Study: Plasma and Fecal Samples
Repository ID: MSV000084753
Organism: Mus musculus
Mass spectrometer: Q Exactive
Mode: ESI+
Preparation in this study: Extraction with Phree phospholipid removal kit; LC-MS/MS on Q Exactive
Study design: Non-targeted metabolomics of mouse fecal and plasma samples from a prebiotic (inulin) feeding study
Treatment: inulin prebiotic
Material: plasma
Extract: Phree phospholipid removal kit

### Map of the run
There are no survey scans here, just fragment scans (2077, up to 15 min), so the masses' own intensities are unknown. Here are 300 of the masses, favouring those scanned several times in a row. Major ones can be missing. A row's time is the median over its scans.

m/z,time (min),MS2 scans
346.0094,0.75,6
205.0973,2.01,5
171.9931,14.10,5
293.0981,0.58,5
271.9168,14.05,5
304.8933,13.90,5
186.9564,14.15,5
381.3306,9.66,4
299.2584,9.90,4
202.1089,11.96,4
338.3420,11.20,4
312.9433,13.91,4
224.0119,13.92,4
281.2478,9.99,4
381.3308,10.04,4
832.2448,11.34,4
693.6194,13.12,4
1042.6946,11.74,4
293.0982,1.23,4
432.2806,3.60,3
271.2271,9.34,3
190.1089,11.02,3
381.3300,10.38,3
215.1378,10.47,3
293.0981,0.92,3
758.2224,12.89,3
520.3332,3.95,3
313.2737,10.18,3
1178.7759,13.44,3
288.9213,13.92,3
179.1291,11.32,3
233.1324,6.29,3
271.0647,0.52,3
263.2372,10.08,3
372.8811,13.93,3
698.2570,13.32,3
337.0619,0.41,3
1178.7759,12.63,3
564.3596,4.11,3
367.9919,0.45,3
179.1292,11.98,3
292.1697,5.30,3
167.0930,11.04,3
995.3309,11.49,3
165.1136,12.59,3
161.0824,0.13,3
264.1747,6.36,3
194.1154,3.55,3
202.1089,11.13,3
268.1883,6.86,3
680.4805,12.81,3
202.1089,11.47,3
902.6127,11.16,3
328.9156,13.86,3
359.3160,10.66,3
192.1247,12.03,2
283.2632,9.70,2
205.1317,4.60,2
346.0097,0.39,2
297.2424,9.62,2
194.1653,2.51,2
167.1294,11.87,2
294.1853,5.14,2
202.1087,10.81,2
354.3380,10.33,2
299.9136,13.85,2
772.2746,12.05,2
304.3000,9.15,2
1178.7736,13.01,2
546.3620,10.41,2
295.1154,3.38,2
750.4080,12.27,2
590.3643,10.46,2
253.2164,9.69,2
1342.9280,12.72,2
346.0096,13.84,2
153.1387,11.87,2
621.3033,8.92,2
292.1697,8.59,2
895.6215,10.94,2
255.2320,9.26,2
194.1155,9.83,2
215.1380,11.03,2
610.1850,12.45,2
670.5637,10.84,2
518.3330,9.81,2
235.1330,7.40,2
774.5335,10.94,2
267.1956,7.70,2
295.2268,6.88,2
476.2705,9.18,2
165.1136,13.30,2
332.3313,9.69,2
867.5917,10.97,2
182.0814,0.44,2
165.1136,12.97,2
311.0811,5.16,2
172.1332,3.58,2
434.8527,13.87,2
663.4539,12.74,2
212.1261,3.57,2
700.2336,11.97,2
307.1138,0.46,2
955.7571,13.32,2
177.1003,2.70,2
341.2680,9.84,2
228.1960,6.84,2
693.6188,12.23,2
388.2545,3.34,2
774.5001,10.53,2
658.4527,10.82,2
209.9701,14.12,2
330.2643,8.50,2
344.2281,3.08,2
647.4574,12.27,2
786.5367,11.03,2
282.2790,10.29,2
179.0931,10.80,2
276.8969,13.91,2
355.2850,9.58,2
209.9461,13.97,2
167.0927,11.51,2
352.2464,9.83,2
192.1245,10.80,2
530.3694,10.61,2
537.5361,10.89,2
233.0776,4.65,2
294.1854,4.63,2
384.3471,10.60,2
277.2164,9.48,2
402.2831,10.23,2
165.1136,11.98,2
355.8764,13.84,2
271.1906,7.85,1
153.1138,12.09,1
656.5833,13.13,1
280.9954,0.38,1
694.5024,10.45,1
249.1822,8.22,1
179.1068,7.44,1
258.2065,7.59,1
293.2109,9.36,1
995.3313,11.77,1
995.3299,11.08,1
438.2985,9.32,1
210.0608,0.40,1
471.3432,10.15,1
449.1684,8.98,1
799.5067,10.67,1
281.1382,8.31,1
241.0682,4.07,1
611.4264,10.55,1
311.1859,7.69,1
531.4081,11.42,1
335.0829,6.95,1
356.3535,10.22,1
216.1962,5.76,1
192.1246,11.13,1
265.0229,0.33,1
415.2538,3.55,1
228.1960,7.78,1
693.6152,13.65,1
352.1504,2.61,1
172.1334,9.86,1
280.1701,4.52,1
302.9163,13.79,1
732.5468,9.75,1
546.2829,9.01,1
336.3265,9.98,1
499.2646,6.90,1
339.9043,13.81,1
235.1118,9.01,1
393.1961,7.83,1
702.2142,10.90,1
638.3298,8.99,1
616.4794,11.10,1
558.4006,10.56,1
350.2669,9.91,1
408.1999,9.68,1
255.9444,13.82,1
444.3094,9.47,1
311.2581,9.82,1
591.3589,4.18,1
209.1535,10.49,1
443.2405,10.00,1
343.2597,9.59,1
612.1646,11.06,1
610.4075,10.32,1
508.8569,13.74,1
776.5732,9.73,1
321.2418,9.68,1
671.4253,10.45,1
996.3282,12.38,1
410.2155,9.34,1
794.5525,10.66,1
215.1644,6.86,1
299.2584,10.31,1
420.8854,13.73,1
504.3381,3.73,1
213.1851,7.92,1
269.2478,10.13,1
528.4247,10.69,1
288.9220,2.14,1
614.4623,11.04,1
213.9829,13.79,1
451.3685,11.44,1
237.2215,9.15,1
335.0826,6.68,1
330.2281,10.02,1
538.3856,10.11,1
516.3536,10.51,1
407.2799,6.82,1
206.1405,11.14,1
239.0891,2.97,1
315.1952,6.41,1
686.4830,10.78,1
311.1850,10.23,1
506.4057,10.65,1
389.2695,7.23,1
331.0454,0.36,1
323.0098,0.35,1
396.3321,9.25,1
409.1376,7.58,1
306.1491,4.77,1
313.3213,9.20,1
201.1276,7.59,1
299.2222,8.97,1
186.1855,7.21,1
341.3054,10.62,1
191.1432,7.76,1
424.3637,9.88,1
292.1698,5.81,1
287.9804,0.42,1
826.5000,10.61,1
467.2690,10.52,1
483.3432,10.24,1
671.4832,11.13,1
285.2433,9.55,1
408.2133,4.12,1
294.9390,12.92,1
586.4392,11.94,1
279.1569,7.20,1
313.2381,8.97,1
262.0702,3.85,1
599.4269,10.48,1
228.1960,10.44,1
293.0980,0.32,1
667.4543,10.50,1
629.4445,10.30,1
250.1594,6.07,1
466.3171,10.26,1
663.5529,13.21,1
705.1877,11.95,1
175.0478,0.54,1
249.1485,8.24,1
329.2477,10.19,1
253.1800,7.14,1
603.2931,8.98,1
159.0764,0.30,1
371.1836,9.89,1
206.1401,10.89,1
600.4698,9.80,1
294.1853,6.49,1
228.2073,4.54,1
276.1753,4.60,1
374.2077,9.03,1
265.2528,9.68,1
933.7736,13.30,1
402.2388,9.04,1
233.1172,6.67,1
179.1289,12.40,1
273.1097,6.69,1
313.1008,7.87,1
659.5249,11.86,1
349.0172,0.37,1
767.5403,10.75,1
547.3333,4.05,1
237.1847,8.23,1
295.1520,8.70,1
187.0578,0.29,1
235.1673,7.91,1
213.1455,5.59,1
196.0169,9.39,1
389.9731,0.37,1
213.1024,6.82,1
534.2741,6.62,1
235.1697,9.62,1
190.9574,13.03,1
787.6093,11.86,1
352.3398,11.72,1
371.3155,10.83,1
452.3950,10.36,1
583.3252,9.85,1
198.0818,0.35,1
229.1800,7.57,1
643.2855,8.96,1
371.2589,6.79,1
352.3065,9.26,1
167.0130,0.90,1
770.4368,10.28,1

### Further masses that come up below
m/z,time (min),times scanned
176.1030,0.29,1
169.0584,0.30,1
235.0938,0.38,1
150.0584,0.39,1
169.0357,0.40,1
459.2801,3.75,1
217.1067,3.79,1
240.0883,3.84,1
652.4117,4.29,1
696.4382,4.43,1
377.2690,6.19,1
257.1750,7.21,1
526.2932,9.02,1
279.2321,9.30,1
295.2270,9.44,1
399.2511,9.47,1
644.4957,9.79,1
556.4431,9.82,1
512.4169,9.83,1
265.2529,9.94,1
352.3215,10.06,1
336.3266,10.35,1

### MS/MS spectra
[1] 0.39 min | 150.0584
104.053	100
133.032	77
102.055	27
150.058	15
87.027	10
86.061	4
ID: Best structure, with high confidence: Methionine, CSCCC(N)C(=O)O (C5H11NO2S, [M+H]+).
Fragment ions: 150.058 = precursor; 133.032 = C5H9O2S+; 104.053 = C4H10NS+; 102.055 = C4H8NO2+; 87.027 = C4H7S+
Candidates for C5H11NO2S [M+H]+, with the chance of each: Methionine, CSCCC(N)C(=O)O (0.91); not listed (0.09)

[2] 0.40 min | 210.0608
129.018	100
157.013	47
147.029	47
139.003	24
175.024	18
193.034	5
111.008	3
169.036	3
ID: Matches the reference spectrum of Citric acid. Formula C6H8O7, ion [M+NH4]+, structure OC(=O)C(O)(CC(=O)O)CC(=O)O.
Fragment ions: 193.034 = C6H9O7+; 175.024 = C6H7O6+; 157.013 = C6H5O5+; 147.029 = C5H7O5+; 129.018 = C5H5O4+; 111.008 = C5H3O3+

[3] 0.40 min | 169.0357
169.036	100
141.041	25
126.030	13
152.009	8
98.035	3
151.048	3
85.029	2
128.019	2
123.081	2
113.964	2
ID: [M+H]+ of C5H4N4O3, probably Uric acid, O=c1[nH]c(=O)c2[nH]c(O)nc2[nH]1. A better scan would help confirm this.
Fragment ions: 169.036 = precursor; 141.041 = C4H5N4O2+; 126.030 = C4H4N3O2+; 98.035 = C3H4N3O+
Candidates for C5H4N4O3 [M+H]+, with the chance of each: Uric acid, O=c1[nH]c(=O)c2[nH]c(O)nc2[nH]1 (0.80); 2,4-dihydro-1H-pyrazolo[4,3-d]pyrimidine-3,5,7-trione, O=c1[nH]c(=O)c2[nH][nH]c(=O)c2[nH]1 (0.03); not listed (0.17)

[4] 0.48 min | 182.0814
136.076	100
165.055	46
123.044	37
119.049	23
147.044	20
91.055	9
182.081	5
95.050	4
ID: Level 2: Tyrosine | C9H11NO3 | [M+H]+ | NC(Cc1ccc(O)cc1)C(=O)O.
Fragment ions: 182.081 = precursor; 165.055 = C9H9O3+; 147.044 = C9H7O2+; 136.076 = C8H10NO+; 123.044 = C7H7O2+; 119.049 = C8H7O+; 95.050 = C6H7O+; 91.055 = C7H7+

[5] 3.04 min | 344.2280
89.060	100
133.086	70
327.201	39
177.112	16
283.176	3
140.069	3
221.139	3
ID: Best structure, with high confidence: heptaethylene glycol, OCCOCCOCCOCCOCCOCCOCCO (C14H30O8, [M+NH4]+).
Fragment ions: 327.201 = C14H31O8+; 177.112 = C8H17O4+ (*CCOCCOCCOCCO); 133.086 = C6H13O3+ (*CCOCCOCCO); 89.060 = C4H9O2+ (*CCOCCO)
Candidates for C14H30O8 [M+NH4]+, with the chance of each: heptaethylene glycol, OCCOCCOCCOCCOCCOCCOCCO (0.96); not listed (0.04)

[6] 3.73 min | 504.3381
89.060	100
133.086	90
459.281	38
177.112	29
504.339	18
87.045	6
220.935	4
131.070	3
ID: Tentatively CCOCCOCCOCCOCCOCCOCCOCCOCCOCCOCCO (C22H46O11, [M+NH4]+).
Fragment ions: 504.339 = precursor; 459.281 = C20H43O11+; 177.112 = C8H17O4+; 133.086 = C6H13O3+; 89.060 = C4H9O2+; 87.045 = C4H7O2+
Candidates for C22H46O11 [M+NH4]+, with the chance of each: CCOCCOCCOCCOCCOCCOCCOCCOCCOCCOCCO (0.64); OCCOCCOCCOCCOCCCCOCCOCCOCCOCCOCCO (0.03); not listed (0.33)

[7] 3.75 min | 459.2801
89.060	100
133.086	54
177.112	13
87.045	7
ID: Best structure, with high confidence: decaethylene glycol, OCCOCCOCCOCCOCCOCCOCCOCCOCCOCCO (C20H42O11, [M+H]+). Likely class: Organooxygen compounds.
Fragment ions: 177.112 = C8H17O4+ (*CCOCCOCCOCCO); 133.086 = C6H13O3+ (*CCOCCOCCO); 89.060 = C4H9O2+ (*CCOCCO); 87.045 = C4H7O2+
Candidates for C20H42O11 [M+H]+, with the chance of each: decaethylene glycol, OCCOCCOCCOCCOCCOCCOCCOCCOCCOCCO (0.92); not listed (0.08)

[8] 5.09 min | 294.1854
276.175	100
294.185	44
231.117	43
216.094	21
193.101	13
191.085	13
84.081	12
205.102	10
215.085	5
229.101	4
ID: [M+H]+ of C20H23NO, probably E-10-Hydroxyamitriptyline, CN(C)CCC=C1c2ccccc2CC(O)c2ccccc21. Likely class: Dibenzocycloheptenes.
Fragment ions: 294.185 = precursor; 276.175 = C20H22N+; 231.117 = C18H15+; 216.094 = C17H12+•; 205.102 = C16H13+; 193.101 = C15H13+; 191.085 = C15H11+; 84.081 = C5H10N+
Candidates for C20H23NO [M+H]+, with the chance of each: E-10-Hydroxyamitriptyline, CN(C)CCC=C1c2ccccc2CC(O)c2ccccc21 (0.74); CN(C)CCCC1(O)C=c2ccccc2=Cc2ccccc21 (0.04); CN(C)CCCC1(O)c2ccccc2C=Cc2ccccc21 (0.04); not listed (0.18)

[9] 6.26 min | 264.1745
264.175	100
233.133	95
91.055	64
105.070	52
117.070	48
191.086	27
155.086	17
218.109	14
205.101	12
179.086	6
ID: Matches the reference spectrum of Nortriptyline. Formula C19H21N, ion [M+H]+, structure CNCCC=C1c2ccccc2CCc2ccccc21.
Fragment ions: 264.175 = precursor; 233.133 = C18H17+; 218.109 = C17H14+•; 205.101 = C16H13+ (*C=C1c2ccccc2CCc2ccccc21); 191.086 = C15H11+; 179.086 = C14H11+; 155.086 = C12H11+; 117.070 = C9H9+; 105.070 = C8H9+; 91.055 = C7H7+ benzyl/tropylium

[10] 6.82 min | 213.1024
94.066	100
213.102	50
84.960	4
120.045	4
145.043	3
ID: Best structure, with high confidence: 1,3-Diphenylurea, O=C(Nc1ccccc1)Nc1ccccc1 (C13H12N2O, [M+H]+). Likely class: Benzene and substituted derivatives.
Fragment ions: 213.102 = precursor; 94.066 = C6H8N+ (*Nc1ccccc1)
Candidates for C13H12N2O [M+H]+, with the chance of each: 1,3-Diphenylurea, O=C(Nc1ccccc1)Nc1ccccc1 (0.97); not listed (0.03)

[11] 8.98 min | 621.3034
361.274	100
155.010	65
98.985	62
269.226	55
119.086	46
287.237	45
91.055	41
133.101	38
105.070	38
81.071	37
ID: A weak lead: LPI 20:4, C29H49O12P, [M+H]+.
Fragment ions: 361.274 = C23H37O3+; 287.237 = C20H31O+; 269.226 = C20H29+; 155.010 = C3H8O5P+; 133.101 = C10H13+; 119.086 = C9H11+; 105.070 = C8H9+; 98.985 = H4O4P+; 91.055 = C7H7+; 81.071 = C6H9+

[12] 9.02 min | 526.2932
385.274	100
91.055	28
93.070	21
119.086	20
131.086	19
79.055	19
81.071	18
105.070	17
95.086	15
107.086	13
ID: LPE 22:6, C27H44NO7P, [M+H]+; lysophosphatidylethanolamine by its class-specific fragments.
Fragment ions: 385.274 = C25H37O3+; 131.086 = C10H11+; 119.086 = C9H11+; 107.086 = C8H11+; 105.070 = C8H9+; 95.086 = C7H11+; 93.070 = C7H9+; 91.055 = C7H7+; 81.071 = C6H9+; 79.055 = C6H7+

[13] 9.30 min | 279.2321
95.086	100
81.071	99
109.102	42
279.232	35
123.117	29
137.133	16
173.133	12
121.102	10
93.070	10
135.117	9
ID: Lipid FA 18:3 (C18H30O2, [M+H]+), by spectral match.
Fragment ions: 279.232 = precursor; 137.133 = C10H17+; 135.117 = C10H15+; 123.117 = C9H15+; 121.102 = C9H13+; 109.102 = C8H13+; 95.086 = C7H11+; 93.070 = C7H9+; 81.071 = C6H9+

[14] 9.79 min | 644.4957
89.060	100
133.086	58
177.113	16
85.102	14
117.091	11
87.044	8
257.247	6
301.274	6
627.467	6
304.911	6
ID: Tentatively CCCCCCCCCCCCOCCOCCOCCOCCOCCOCCOCCOCCOCCOCCO or a related isomer (C32H66O11, [M+NH4]+).
Fragment ions: 301.274 = C18H37O3+; 257.247 = C16H33O2+; 177.113 = C8H17O4+; 133.086 = C6H13O3+; 117.091 = C6H13O2+; 89.060 = C4H9O2+; 87.044 = C4H7O2+; 85.102 = C6H13+

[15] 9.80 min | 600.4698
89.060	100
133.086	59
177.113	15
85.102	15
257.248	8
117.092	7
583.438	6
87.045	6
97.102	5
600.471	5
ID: Level 2: Polidocanol | C30H62O10 | [M+NH4]+ | C(O)COCCOCCOCCOCCOCCOCCOCCOCCOCCCCCCCCCCCC The spectrum does not place double bonds or branches.
Fragment ions: 600.471 = precursor; 257.248 = C16H33O2+; 177.113 = C8H17O4+; 133.086 = C6H13O3+; 117.092 = C6H13O2+; 97.102 = C7H13+; 89.060 = C4H9O2+; 87.045 = C4H7O2+; 85.102 = C6H13+

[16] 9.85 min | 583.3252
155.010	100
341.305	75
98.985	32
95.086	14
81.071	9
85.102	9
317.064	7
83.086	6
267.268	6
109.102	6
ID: Probably LPI 18:0, C27H53O12P, as [M+H-H2O]+.
Fragment ions: 341.305 = C21H41O3+; 317.064 = C9H18O10P+; 267.268 = C18H35O+; 155.010 = C3H8O5P+; 109.102 = C8H13+; 98.985 = H4O4P+; 95.086 = C7H11+; 85.102 = C6H13+; 83.086 = C6H11+; 81.071 = C6H9+

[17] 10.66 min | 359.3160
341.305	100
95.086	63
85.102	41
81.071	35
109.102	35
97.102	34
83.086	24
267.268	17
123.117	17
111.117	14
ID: Tentative: MG 18:0 (C21H42O4, [M+H]+).
Fragment ions: 341.305 = C21H41O3+; 267.268 = C18H35O+; 123.117 = C9H15+; 111.117 = C8H15+; 109.102 = C8H13+; 97.102 = C7H13+; 95.086 = C7H11+; 85.102 = C6H13+; 83.086 = C6H11+; 81.071 = C6H9+

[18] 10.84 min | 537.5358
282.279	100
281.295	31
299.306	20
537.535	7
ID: [M+H]+ of C34H68N2O2; probably N-[2-(hexadecanoylamino)ethyl]hexadecanamide, CCCCCCCCCCCCCCCC(=O)NCCNC(=O)CCCCCCCCCCCCCCC or a near isomer.
Fragment ions: 537.535 = precursor; 299.306 = C18H39N2O+; 282.279 = C18H36NO+; 281.295 = C18H37N2+

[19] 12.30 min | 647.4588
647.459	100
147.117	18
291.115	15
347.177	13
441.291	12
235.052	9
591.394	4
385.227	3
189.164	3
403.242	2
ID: Tentatively Irgafos 168, CC(C)(C)c1ccc(OP(Oc2ccc(C(C)(C)C)cc2C(C)(C)C)Oc2ccc(C(C)(C)C)cc2C(C)(C)C)c(C(C)(C)C)c1 (C42H63O3P, [M+H]+).
Fragment ions: 647.459 = precursor; 347.177 = C20H28O3P+; 291.115 = C16H20O3P+; 235.052 = C12H12O3P+; 189.164 = C14H21+; 147.117 = C11H15+
Candidates for C42H63O3P [M+H]+, with the chance of each: Irgafos 168, CC(C)(C)c1ccc(OP(Oc2ccc(C(C)(C)C)cc2C(C)(C)C)Oc2ccc(C(C)(C)C)cc2C(C)(C)C)c(C(C)(C)C)c1 (0.61); tris(3,5-ditert-butylphenyl) phosphite, CC(C)(C)c1cc(OP(Oc2cc(C(C)(C)C)cc(C(C)(C)C)c2)Oc2cc(C(C)(C)C)cc(C(C)(C)C)c2)cc(C(C)(C)C)c1 (0.04); not listed (0.35)

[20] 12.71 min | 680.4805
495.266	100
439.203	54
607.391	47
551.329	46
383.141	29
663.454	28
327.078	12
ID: [M+NH4]+ of C42H63O4P, probably Tris(2,4-di-tert-butylphenyl)phosphate, CC(C)(C)c1ccc(OP(=O)(Oc2ccc(C(C)(C)C)cc2C(C)(C)C)Oc2ccc(C(C)(C)C)cc2C(C)(C)C)c(C(C)(C)C)c1.
Fragment ions: 663.454 = C42H64O4P+; 607.391 = C38H56O4P+; 551.329 = C34H48O4P+; 495.266 = C30H40O4P+; 439.203 = C26H32O4P+; 383.141 = C22H24O4P+; 327.078 = C18H16O4P+
Candidates for C42H63O4P [M+NH4]+, with the chance of each: Tris(2,4-di-tert-butylphenyl)phosphate, CC(C)(C)c1ccc(OP(=O)(Oc2ccc(C(C)(C)C)cc2C(C)(C)C)Oc2ccc(C(C)(C)C)cc2C(C)(C)C)c(C(C)(C)C)c1 (0.84); not listed (0.16)

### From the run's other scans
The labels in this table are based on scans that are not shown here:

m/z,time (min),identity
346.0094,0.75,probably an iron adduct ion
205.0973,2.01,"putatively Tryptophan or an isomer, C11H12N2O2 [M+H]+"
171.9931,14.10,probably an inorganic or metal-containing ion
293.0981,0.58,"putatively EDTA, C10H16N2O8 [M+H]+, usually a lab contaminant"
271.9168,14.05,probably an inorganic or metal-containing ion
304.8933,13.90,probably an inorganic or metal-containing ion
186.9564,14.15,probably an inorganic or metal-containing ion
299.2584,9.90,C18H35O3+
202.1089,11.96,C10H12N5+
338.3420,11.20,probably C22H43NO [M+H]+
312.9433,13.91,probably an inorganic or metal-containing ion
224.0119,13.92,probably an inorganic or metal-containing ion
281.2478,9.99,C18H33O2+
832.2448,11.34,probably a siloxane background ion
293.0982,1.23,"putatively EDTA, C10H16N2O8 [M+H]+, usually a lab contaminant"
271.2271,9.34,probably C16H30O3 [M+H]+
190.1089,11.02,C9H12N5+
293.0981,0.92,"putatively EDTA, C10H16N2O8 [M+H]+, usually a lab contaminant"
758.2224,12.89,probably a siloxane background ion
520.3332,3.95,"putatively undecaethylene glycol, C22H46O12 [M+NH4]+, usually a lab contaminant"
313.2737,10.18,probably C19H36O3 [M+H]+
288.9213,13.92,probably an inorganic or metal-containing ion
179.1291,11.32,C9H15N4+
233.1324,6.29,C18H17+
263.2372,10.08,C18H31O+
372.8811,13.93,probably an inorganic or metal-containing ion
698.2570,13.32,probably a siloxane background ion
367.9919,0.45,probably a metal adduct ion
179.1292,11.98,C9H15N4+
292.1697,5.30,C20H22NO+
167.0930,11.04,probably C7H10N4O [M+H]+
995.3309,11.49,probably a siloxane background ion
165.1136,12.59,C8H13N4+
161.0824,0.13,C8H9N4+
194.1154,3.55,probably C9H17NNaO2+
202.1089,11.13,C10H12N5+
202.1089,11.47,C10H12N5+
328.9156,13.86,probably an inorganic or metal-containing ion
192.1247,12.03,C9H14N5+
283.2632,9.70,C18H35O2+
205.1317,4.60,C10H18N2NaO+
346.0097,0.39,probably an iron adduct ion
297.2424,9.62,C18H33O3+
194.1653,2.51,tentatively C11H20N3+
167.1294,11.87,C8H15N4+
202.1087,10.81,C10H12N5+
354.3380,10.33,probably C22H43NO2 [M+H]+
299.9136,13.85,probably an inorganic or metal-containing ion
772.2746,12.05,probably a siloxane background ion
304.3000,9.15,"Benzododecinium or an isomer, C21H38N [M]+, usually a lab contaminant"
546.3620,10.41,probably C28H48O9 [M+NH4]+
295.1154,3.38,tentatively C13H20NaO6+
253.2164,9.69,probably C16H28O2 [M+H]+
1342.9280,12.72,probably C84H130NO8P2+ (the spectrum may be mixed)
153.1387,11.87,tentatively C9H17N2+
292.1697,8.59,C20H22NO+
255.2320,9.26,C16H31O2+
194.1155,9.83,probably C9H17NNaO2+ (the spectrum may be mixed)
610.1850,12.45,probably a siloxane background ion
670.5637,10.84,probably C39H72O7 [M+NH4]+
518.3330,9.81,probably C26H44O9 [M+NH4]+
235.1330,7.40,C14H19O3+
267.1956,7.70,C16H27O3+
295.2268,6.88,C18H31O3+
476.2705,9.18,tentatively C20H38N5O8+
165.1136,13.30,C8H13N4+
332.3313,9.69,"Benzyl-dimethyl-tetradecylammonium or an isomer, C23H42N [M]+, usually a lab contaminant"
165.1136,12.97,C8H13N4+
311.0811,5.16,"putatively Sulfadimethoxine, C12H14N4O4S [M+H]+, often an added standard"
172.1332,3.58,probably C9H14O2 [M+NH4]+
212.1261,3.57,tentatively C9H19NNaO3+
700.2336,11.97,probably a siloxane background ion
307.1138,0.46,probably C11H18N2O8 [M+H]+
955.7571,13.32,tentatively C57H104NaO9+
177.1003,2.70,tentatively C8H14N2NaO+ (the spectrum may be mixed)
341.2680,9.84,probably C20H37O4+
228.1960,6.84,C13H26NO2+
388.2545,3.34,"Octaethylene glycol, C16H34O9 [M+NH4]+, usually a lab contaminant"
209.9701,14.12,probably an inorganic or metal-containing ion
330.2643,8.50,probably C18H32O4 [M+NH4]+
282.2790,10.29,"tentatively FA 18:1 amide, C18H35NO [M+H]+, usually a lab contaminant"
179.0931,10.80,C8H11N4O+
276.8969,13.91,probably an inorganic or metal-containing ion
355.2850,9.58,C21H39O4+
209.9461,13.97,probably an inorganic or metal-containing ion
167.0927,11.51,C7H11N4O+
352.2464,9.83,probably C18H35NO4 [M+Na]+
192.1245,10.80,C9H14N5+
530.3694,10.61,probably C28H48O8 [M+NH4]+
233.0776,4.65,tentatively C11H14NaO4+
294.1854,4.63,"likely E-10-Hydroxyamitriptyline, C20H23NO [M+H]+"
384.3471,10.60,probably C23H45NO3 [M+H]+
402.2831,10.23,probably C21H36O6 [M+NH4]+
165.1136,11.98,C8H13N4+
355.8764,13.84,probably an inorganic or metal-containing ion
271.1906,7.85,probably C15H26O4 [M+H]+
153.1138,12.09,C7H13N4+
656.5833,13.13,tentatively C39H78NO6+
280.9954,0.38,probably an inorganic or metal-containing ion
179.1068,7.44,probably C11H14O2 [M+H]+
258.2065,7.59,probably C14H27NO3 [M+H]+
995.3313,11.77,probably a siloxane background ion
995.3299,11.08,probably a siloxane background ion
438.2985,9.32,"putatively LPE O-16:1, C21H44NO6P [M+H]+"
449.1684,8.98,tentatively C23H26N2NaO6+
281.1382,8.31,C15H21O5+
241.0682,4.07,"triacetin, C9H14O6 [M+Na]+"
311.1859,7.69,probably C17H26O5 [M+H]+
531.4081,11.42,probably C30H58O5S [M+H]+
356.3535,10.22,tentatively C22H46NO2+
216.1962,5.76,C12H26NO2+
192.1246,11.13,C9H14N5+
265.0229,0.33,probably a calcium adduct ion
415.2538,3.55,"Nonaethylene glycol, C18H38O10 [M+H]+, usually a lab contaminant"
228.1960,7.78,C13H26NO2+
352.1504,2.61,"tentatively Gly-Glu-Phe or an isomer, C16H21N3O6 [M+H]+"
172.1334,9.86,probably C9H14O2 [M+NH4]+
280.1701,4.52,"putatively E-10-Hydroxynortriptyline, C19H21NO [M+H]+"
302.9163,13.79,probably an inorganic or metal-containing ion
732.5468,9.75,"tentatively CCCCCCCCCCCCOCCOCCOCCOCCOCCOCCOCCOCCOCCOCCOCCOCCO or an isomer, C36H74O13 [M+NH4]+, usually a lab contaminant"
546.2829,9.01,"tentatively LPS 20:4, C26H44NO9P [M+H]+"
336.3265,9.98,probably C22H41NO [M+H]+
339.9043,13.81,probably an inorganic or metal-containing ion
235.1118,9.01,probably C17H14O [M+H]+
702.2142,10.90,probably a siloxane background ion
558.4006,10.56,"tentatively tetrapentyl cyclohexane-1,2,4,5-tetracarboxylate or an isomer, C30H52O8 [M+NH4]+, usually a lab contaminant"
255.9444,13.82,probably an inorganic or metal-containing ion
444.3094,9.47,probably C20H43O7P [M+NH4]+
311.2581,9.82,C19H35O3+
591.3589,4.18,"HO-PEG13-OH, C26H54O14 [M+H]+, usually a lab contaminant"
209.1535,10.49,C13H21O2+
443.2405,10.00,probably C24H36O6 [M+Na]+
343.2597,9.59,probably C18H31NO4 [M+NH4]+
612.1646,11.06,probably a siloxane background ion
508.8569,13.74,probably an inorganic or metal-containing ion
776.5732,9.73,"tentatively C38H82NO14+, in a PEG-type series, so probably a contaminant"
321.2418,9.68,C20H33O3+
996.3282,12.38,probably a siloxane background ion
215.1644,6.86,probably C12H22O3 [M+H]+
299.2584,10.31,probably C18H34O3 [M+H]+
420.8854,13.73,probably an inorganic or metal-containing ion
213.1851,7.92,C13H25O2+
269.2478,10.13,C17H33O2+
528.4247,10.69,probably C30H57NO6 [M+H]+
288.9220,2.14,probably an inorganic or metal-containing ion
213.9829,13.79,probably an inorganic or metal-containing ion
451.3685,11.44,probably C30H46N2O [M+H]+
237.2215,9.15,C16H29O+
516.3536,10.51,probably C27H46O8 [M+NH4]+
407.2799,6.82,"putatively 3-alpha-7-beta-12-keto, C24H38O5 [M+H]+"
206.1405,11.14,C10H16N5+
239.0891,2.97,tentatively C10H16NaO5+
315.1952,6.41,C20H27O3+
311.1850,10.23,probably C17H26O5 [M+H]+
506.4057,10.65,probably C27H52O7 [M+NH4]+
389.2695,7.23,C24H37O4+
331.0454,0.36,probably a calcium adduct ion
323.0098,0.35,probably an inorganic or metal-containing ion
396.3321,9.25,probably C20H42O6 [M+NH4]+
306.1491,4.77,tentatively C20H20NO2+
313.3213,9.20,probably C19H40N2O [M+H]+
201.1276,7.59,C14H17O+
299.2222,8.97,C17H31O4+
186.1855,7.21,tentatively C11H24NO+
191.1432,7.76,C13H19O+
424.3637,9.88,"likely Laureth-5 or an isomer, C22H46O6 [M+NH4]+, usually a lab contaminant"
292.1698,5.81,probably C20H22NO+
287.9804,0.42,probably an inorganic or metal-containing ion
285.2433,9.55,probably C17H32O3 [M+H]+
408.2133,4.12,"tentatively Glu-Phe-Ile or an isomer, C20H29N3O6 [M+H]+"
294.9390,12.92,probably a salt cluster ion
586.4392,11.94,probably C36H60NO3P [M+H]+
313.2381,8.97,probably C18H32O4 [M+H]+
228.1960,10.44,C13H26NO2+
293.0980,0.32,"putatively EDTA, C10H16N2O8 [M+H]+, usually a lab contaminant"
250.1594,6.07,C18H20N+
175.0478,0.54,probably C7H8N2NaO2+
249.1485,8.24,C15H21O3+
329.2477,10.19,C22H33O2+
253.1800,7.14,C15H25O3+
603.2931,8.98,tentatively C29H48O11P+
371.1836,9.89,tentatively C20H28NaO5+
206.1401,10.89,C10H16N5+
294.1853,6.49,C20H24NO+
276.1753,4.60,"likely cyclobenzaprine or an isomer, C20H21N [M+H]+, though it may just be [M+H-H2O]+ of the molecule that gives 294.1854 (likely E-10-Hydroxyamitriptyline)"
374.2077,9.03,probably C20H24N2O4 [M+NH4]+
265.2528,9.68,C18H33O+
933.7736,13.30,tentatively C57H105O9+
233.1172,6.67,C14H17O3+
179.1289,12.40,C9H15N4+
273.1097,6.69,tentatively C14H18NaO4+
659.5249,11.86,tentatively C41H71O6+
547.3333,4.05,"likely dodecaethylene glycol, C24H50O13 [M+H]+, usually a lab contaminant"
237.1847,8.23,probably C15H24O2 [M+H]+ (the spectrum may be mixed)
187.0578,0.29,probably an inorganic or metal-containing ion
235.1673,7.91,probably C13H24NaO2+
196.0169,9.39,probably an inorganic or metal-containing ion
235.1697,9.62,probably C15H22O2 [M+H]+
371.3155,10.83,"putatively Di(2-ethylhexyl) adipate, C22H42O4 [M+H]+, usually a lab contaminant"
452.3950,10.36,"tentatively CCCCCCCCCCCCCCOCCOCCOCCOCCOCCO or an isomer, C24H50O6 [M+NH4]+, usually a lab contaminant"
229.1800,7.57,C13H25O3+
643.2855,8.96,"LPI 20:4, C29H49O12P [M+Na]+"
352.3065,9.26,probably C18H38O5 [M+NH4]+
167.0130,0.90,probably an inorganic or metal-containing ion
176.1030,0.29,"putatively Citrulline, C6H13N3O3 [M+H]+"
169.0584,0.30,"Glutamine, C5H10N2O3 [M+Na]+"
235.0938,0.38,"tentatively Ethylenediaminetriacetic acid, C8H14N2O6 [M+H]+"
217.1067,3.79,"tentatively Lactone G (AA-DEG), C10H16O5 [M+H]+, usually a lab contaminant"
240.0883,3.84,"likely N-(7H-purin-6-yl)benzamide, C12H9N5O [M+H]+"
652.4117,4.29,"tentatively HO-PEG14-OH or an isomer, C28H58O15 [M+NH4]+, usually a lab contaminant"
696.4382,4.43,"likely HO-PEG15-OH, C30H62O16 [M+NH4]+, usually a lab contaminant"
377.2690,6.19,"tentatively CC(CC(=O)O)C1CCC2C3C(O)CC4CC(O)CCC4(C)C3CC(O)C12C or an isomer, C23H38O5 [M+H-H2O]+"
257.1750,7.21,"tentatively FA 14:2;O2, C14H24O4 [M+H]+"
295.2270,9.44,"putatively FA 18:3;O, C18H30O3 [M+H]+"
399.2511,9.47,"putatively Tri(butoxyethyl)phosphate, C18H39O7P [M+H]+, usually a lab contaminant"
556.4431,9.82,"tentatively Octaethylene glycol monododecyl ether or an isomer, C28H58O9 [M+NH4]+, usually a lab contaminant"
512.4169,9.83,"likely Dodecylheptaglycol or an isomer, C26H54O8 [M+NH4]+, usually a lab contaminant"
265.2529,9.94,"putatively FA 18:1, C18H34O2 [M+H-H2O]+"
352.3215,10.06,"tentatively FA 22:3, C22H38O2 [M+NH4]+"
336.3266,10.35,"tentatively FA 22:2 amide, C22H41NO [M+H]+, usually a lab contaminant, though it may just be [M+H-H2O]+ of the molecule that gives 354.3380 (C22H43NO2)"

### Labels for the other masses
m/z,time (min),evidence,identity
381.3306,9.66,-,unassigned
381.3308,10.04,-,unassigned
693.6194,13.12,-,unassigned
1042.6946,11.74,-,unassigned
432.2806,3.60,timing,"probably [M+NH4]+ of the molecule that gives 415.2538 (Nonaethylene glycol), usually a lab contaminant"
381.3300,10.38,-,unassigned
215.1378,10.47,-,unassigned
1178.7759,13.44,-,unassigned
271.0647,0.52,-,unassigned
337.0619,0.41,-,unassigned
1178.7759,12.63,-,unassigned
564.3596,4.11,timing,"probably [M+NH4]+ of the molecule that gives 547.3333 (likely dodecaethylene glycol), usually a lab contaminant"
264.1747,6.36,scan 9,"putatively Nortriptyline, C19H21N [M+H]+"
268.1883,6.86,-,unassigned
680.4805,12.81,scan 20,"likely Tris(2,4-di-tert-butylphenyl)phosphate, C42H63O4P [M+NH4]+, usually a lab contaminant"
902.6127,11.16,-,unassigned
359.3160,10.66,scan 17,"tentatively MG 18:0 or an isomer, C21H42O4 [M+H]+"
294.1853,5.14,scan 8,"likely E-10-Hydroxyamitriptyline, C20H23NO [M+H]+"
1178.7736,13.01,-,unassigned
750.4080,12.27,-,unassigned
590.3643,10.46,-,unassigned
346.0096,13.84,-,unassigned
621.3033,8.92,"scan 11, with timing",probably [M+H]+ of the molecule that gives 643.2855 (LPI 20:4)
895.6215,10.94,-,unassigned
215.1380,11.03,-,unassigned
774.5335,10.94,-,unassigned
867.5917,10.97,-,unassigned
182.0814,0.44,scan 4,"putatively Tyrosine, C9H11NO3 [M+H]+"
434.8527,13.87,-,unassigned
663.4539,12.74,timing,"probably [M+H]+ of the molecule that gives 680.4805 (likely Tris(2,4-di-tert-butylphenyl)phosphate), usually a lab contaminant"
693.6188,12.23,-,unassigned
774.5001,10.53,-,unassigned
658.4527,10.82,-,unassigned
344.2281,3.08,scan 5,"heptaethylene glycol, C14H30O8 [M+NH4]+, usually a lab contaminant"
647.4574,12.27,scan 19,"tentatively Irgafos 168, C42H63O3P [M+H]+, usually a lab contaminant"
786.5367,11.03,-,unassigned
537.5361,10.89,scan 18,"likely N-[2-(hexadecanoylamino)ethyl]hexadecanamide or an isomer, C34H68N2O2 [M+H]+, usually a lab contaminant"
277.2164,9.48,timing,probably [M+H-H2O]+ of the molecule that gives 295.2270 (putatively FA 18:3;O)
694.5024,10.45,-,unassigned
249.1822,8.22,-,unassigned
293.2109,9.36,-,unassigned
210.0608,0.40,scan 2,"putatively Citric acid, C6H8O7 [M+NH4]+"
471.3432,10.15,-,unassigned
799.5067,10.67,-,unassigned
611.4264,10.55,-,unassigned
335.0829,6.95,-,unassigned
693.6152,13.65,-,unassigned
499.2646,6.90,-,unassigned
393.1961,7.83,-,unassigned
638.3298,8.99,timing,probably [M+NH4]+ of the molecule that gives 643.2855 (LPI 20:4)
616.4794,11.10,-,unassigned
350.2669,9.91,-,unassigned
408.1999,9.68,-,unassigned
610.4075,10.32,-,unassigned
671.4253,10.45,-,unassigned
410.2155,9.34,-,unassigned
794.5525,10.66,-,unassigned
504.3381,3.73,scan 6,"tentatively CCOCCOCCOCCOCCOCCOCCOCCOCCOCCOCCO, C22H46O11 [M+NH4]+, usually a lab contaminant"
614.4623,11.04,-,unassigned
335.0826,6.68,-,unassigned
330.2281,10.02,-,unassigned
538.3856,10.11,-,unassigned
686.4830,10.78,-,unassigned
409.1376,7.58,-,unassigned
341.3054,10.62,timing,probably [M+H-H2O]+ of the molecule that gives 359.3160 (tentatively MG 18:0 or an isomer)
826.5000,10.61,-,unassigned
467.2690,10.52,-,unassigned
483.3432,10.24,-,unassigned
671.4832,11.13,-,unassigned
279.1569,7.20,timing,probably [M+Na]+ of the molecule that gives 257.1750 (tentatively FA 14:2;O2)
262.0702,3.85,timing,probably [M+Na]+ of the molecule that gives 240.0883 (likely N-(7H-purin-6-yl)benzamide)
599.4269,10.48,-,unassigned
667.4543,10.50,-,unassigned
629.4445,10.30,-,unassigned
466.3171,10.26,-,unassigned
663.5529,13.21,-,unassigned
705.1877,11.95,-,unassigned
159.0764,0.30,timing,probably [M+H-NH3]+ of the molecule that gives 176.1030 (putatively Citrulline)
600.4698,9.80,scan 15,"putatively Polidocanol or an isomer, C30H62O10 [M+NH4]+, usually a lab contaminant"
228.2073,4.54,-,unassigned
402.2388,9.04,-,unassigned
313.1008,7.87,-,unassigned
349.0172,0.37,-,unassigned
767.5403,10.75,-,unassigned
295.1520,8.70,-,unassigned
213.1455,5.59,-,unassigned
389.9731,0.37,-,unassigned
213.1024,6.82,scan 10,"1,3-Diphenylurea, C13H12N2O [M+H]+, usually a lab contaminant"
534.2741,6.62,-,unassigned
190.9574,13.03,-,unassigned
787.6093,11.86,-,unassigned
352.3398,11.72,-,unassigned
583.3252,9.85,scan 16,"likely LPI 18:0, C27H53O12P [M+H-H2O]+"
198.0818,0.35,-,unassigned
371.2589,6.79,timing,probably [M+H-2H2O]+ of the molecule that gives 407.2799 (putatively 3-alpha-7-beta-12-keto)
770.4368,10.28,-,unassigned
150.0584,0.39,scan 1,"Methionine, C5H11NO2S [M+H]+"
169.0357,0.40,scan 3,"likely Uric acid, C5H4N4O3 [M+H]+"
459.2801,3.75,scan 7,"decaethylene glycol, C20H42O11 [M+H]+, usually a lab contaminant"
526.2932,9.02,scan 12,"LPE 22:6, C27H44NO7P [M+H]+"
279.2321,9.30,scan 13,"putatively FA 18:3, C18H30O2 [M+H]+"
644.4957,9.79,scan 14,"tentatively CCCCCCCCCCCCOCCOCCOCCOCCOCCOCCOCCOCCOCCOCCO or an isomer, C32H66O11 [M+NH4]+, usually a lab contaminant"

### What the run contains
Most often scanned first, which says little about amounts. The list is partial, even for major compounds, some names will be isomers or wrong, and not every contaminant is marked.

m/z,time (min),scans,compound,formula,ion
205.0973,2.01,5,putatively Tryptophan or an isomer,C11H12N2O2,[M+H]+
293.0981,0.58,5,"putatively EDTA, usually a lab contaminant",C10H16N2O8,[M+H]+
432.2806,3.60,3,"Nonaethylene glycol, usually a lab contaminant",C18H38O10,probably [M+NH4]+
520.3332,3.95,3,"putatively undecaethylene glycol, usually a lab contaminant",C22H46O12,[M+NH4]+
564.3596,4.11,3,"likely dodecaethylene glycol, usually a lab contaminant",C24H50O13,probably [M+NH4]+
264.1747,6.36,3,putatively Nortriptyline,C19H21N,[M+H]+
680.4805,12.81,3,"likely Tris(2,4-di-tert-butylphenyl)phosphate, usually a lab contaminant",C42H63O4P,[M+NH4]+
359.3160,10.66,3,tentatively MG 18:0 or an isomer,C21H42O4,[M+H]+
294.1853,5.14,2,likely E-10-Hydroxyamitriptyline,C20H23NO,[M+H]+
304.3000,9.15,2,"Benzododecinium or an isomer, usually a lab contaminant",C21H38N,[M]+
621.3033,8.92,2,LPI 20:4,C29H49O12P,probably [M+H]+
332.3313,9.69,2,"Benzyl-dimethyl-tetradecylammonium or an isomer, usually a lab contaminant",C23H42N,[M]+
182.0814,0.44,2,putatively Tyrosine,C9H11NO3,[M+H]+
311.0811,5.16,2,"putatively Sulfadimethoxine, often an added standard",C12H14N4O4S,[M+H]+
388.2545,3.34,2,"Octaethylene glycol, usually a lab contaminant",C16H34O9,[M+NH4]+
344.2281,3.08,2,"heptaethylene glycol, usually a lab contaminant",C14H30O8,[M+NH4]+
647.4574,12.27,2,"tentatively Irgafos 168, usually a lab contaminant",C42H63O3P,[M+H]+
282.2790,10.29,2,"tentatively FA 18:1 amide, usually a lab contaminant",C18H35NO,[M+H]+
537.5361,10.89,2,"likely N-[2-(hexadecanoylamino)ethyl]hexadecanamide or an isomer, usually a lab contaminant",C34H68N2O2,[M+H]+
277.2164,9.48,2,putatively FA 18:3;O,C18H30O3,probably [M+H-H2O]+
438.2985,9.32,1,putatively LPE O-16:1,C21H44NO6P,[M+H]+
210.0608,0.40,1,putatively Citric acid,C6H8O7,[M+NH4]+
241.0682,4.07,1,triacetin,C9H14O6,[M+Na]+
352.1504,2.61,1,tentatively Gly-Glu-Phe or an isomer,C16H21N3O6,[M+H]+
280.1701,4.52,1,putatively E-10-Hydroxynortriptyline,C19H21NO,[M+H]+
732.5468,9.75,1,"tentatively CCCCCCCCCCCCOCCOCCOCCOCCOCCOCCOCCOCCOCCOCCOCCOCCO or an isomer, usually a lab contaminant",C36H74O13,[M+NH4]+
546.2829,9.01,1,tentatively LPS 20:4,C26H44NO9P,[M+H]+
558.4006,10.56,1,"tentatively tetrapentyl cyclohexane-1,2,4,5-tetracarboxylate or an isomer, usually a lab contaminant",C30H52O8,[M+NH4]+
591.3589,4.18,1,"HO-PEG13-OH, usually a lab contaminant",C26H54O14,[M+H]+
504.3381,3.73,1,"tentatively CCOCCOCCOCCOCCOCCOCCOCCOCCOCCOCCO, usually a lab contaminant",C22H46O11,[M+NH4]+
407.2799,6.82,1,putatively 3-alpha-7-beta-12-keto,C24H38O5,[M+H]+
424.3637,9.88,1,"likely Laureth-5 or an isomer, usually a lab contaminant",C22H46O6,[M+NH4]+
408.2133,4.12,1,tentatively Glu-Phe-Ile or an isomer,C20H29N3O6,[M+H]+
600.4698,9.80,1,"putatively Polidocanol or an isomer, usually a lab contaminant",C30H62O10,[M+NH4]+
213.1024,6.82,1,"1,3-Diphenylurea, usually a lab contaminant",C13H12N2O,[M+H]+
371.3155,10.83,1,"putatively Di(2-ethylhexyl) adipate, usually a lab contaminant",C22H42O4,[M+H]+
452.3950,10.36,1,"tentatively CCCCCCCCCCCCCCOCCOCCOCCOCCOCCO or an isomer, usually a lab contaminant",C24H50O6,[M+NH4]+
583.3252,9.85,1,likely LPI 18:0,C27H53O12P,[M+H-H2O]+
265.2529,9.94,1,putatively FA 18:1,C18H34O2,[M+H-H2O]+
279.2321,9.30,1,putatively FA 18:3,C18H30O2,[M+H]+
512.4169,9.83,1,"likely Dodecylheptaglycol or an isomer, usually a lab contaminant",C26H54O8,[M+NH4]+
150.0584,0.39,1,Methionine,C5H11NO2S,[M+H]+
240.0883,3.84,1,likely N-(7H-purin-6-yl)benzamide,C12H9N5O,[M+H]+
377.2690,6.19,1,tentatively CC(CC(=O)O)C1CCC2C3C(O)CC4CC(O)CCC4(C)C3CC(O)C12C or an isomer,C23H38O5,[M+H-H2O]+
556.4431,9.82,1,"tentatively Octaethylene glycol monododecyl ether or an isomer, usually a lab contaminant",C28H58O9,[M+NH4]+
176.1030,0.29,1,putatively Citrulline,C6H13N3O3,[M+H]+
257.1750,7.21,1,tentatively FA 14:2;O2,C14H24O4,[M+H]+
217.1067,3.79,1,"tentatively Lactone G (AA-DEG), usually a lab contaminant",C10H16O5,[M+H]+
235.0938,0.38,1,tentatively Ethylenediaminetriacetic acid,C8H14N2O6,[M+H]+
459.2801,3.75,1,"decaethylene glycol, usually a lab contaminant",C20H42O11,[M+H]+
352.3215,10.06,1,tentatively FA 22:3,C22H38O2,[M+NH4]+
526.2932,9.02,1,LPE 22:6,C27H44NO7P,[M+H]+
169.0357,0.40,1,likely Uric acid,C5H4N4O3,[M+H]+
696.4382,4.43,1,"likely HO-PEG15-OH, usually a lab contaminant",C30H62O16,[M+NH4]+
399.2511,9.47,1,"putatively Tri(butoxyethyl)phosphate, usually a lab contaminant",C18H39O7P,[M+H]+
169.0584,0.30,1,Glutamine,C5H10N2O3,[M+Na]+
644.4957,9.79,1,"tentatively CCCCCCCCCCCCOCCOCCOCCOCCOCCOCCOCCOCCOCCOCCO or an isomer, usually a lab contaminant",C32H66O11,[M+NH4]+
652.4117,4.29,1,"tentatively HO-PEG14-OH or an isomer, usually a lab contaminant",C28H58O15,[M+NH4]+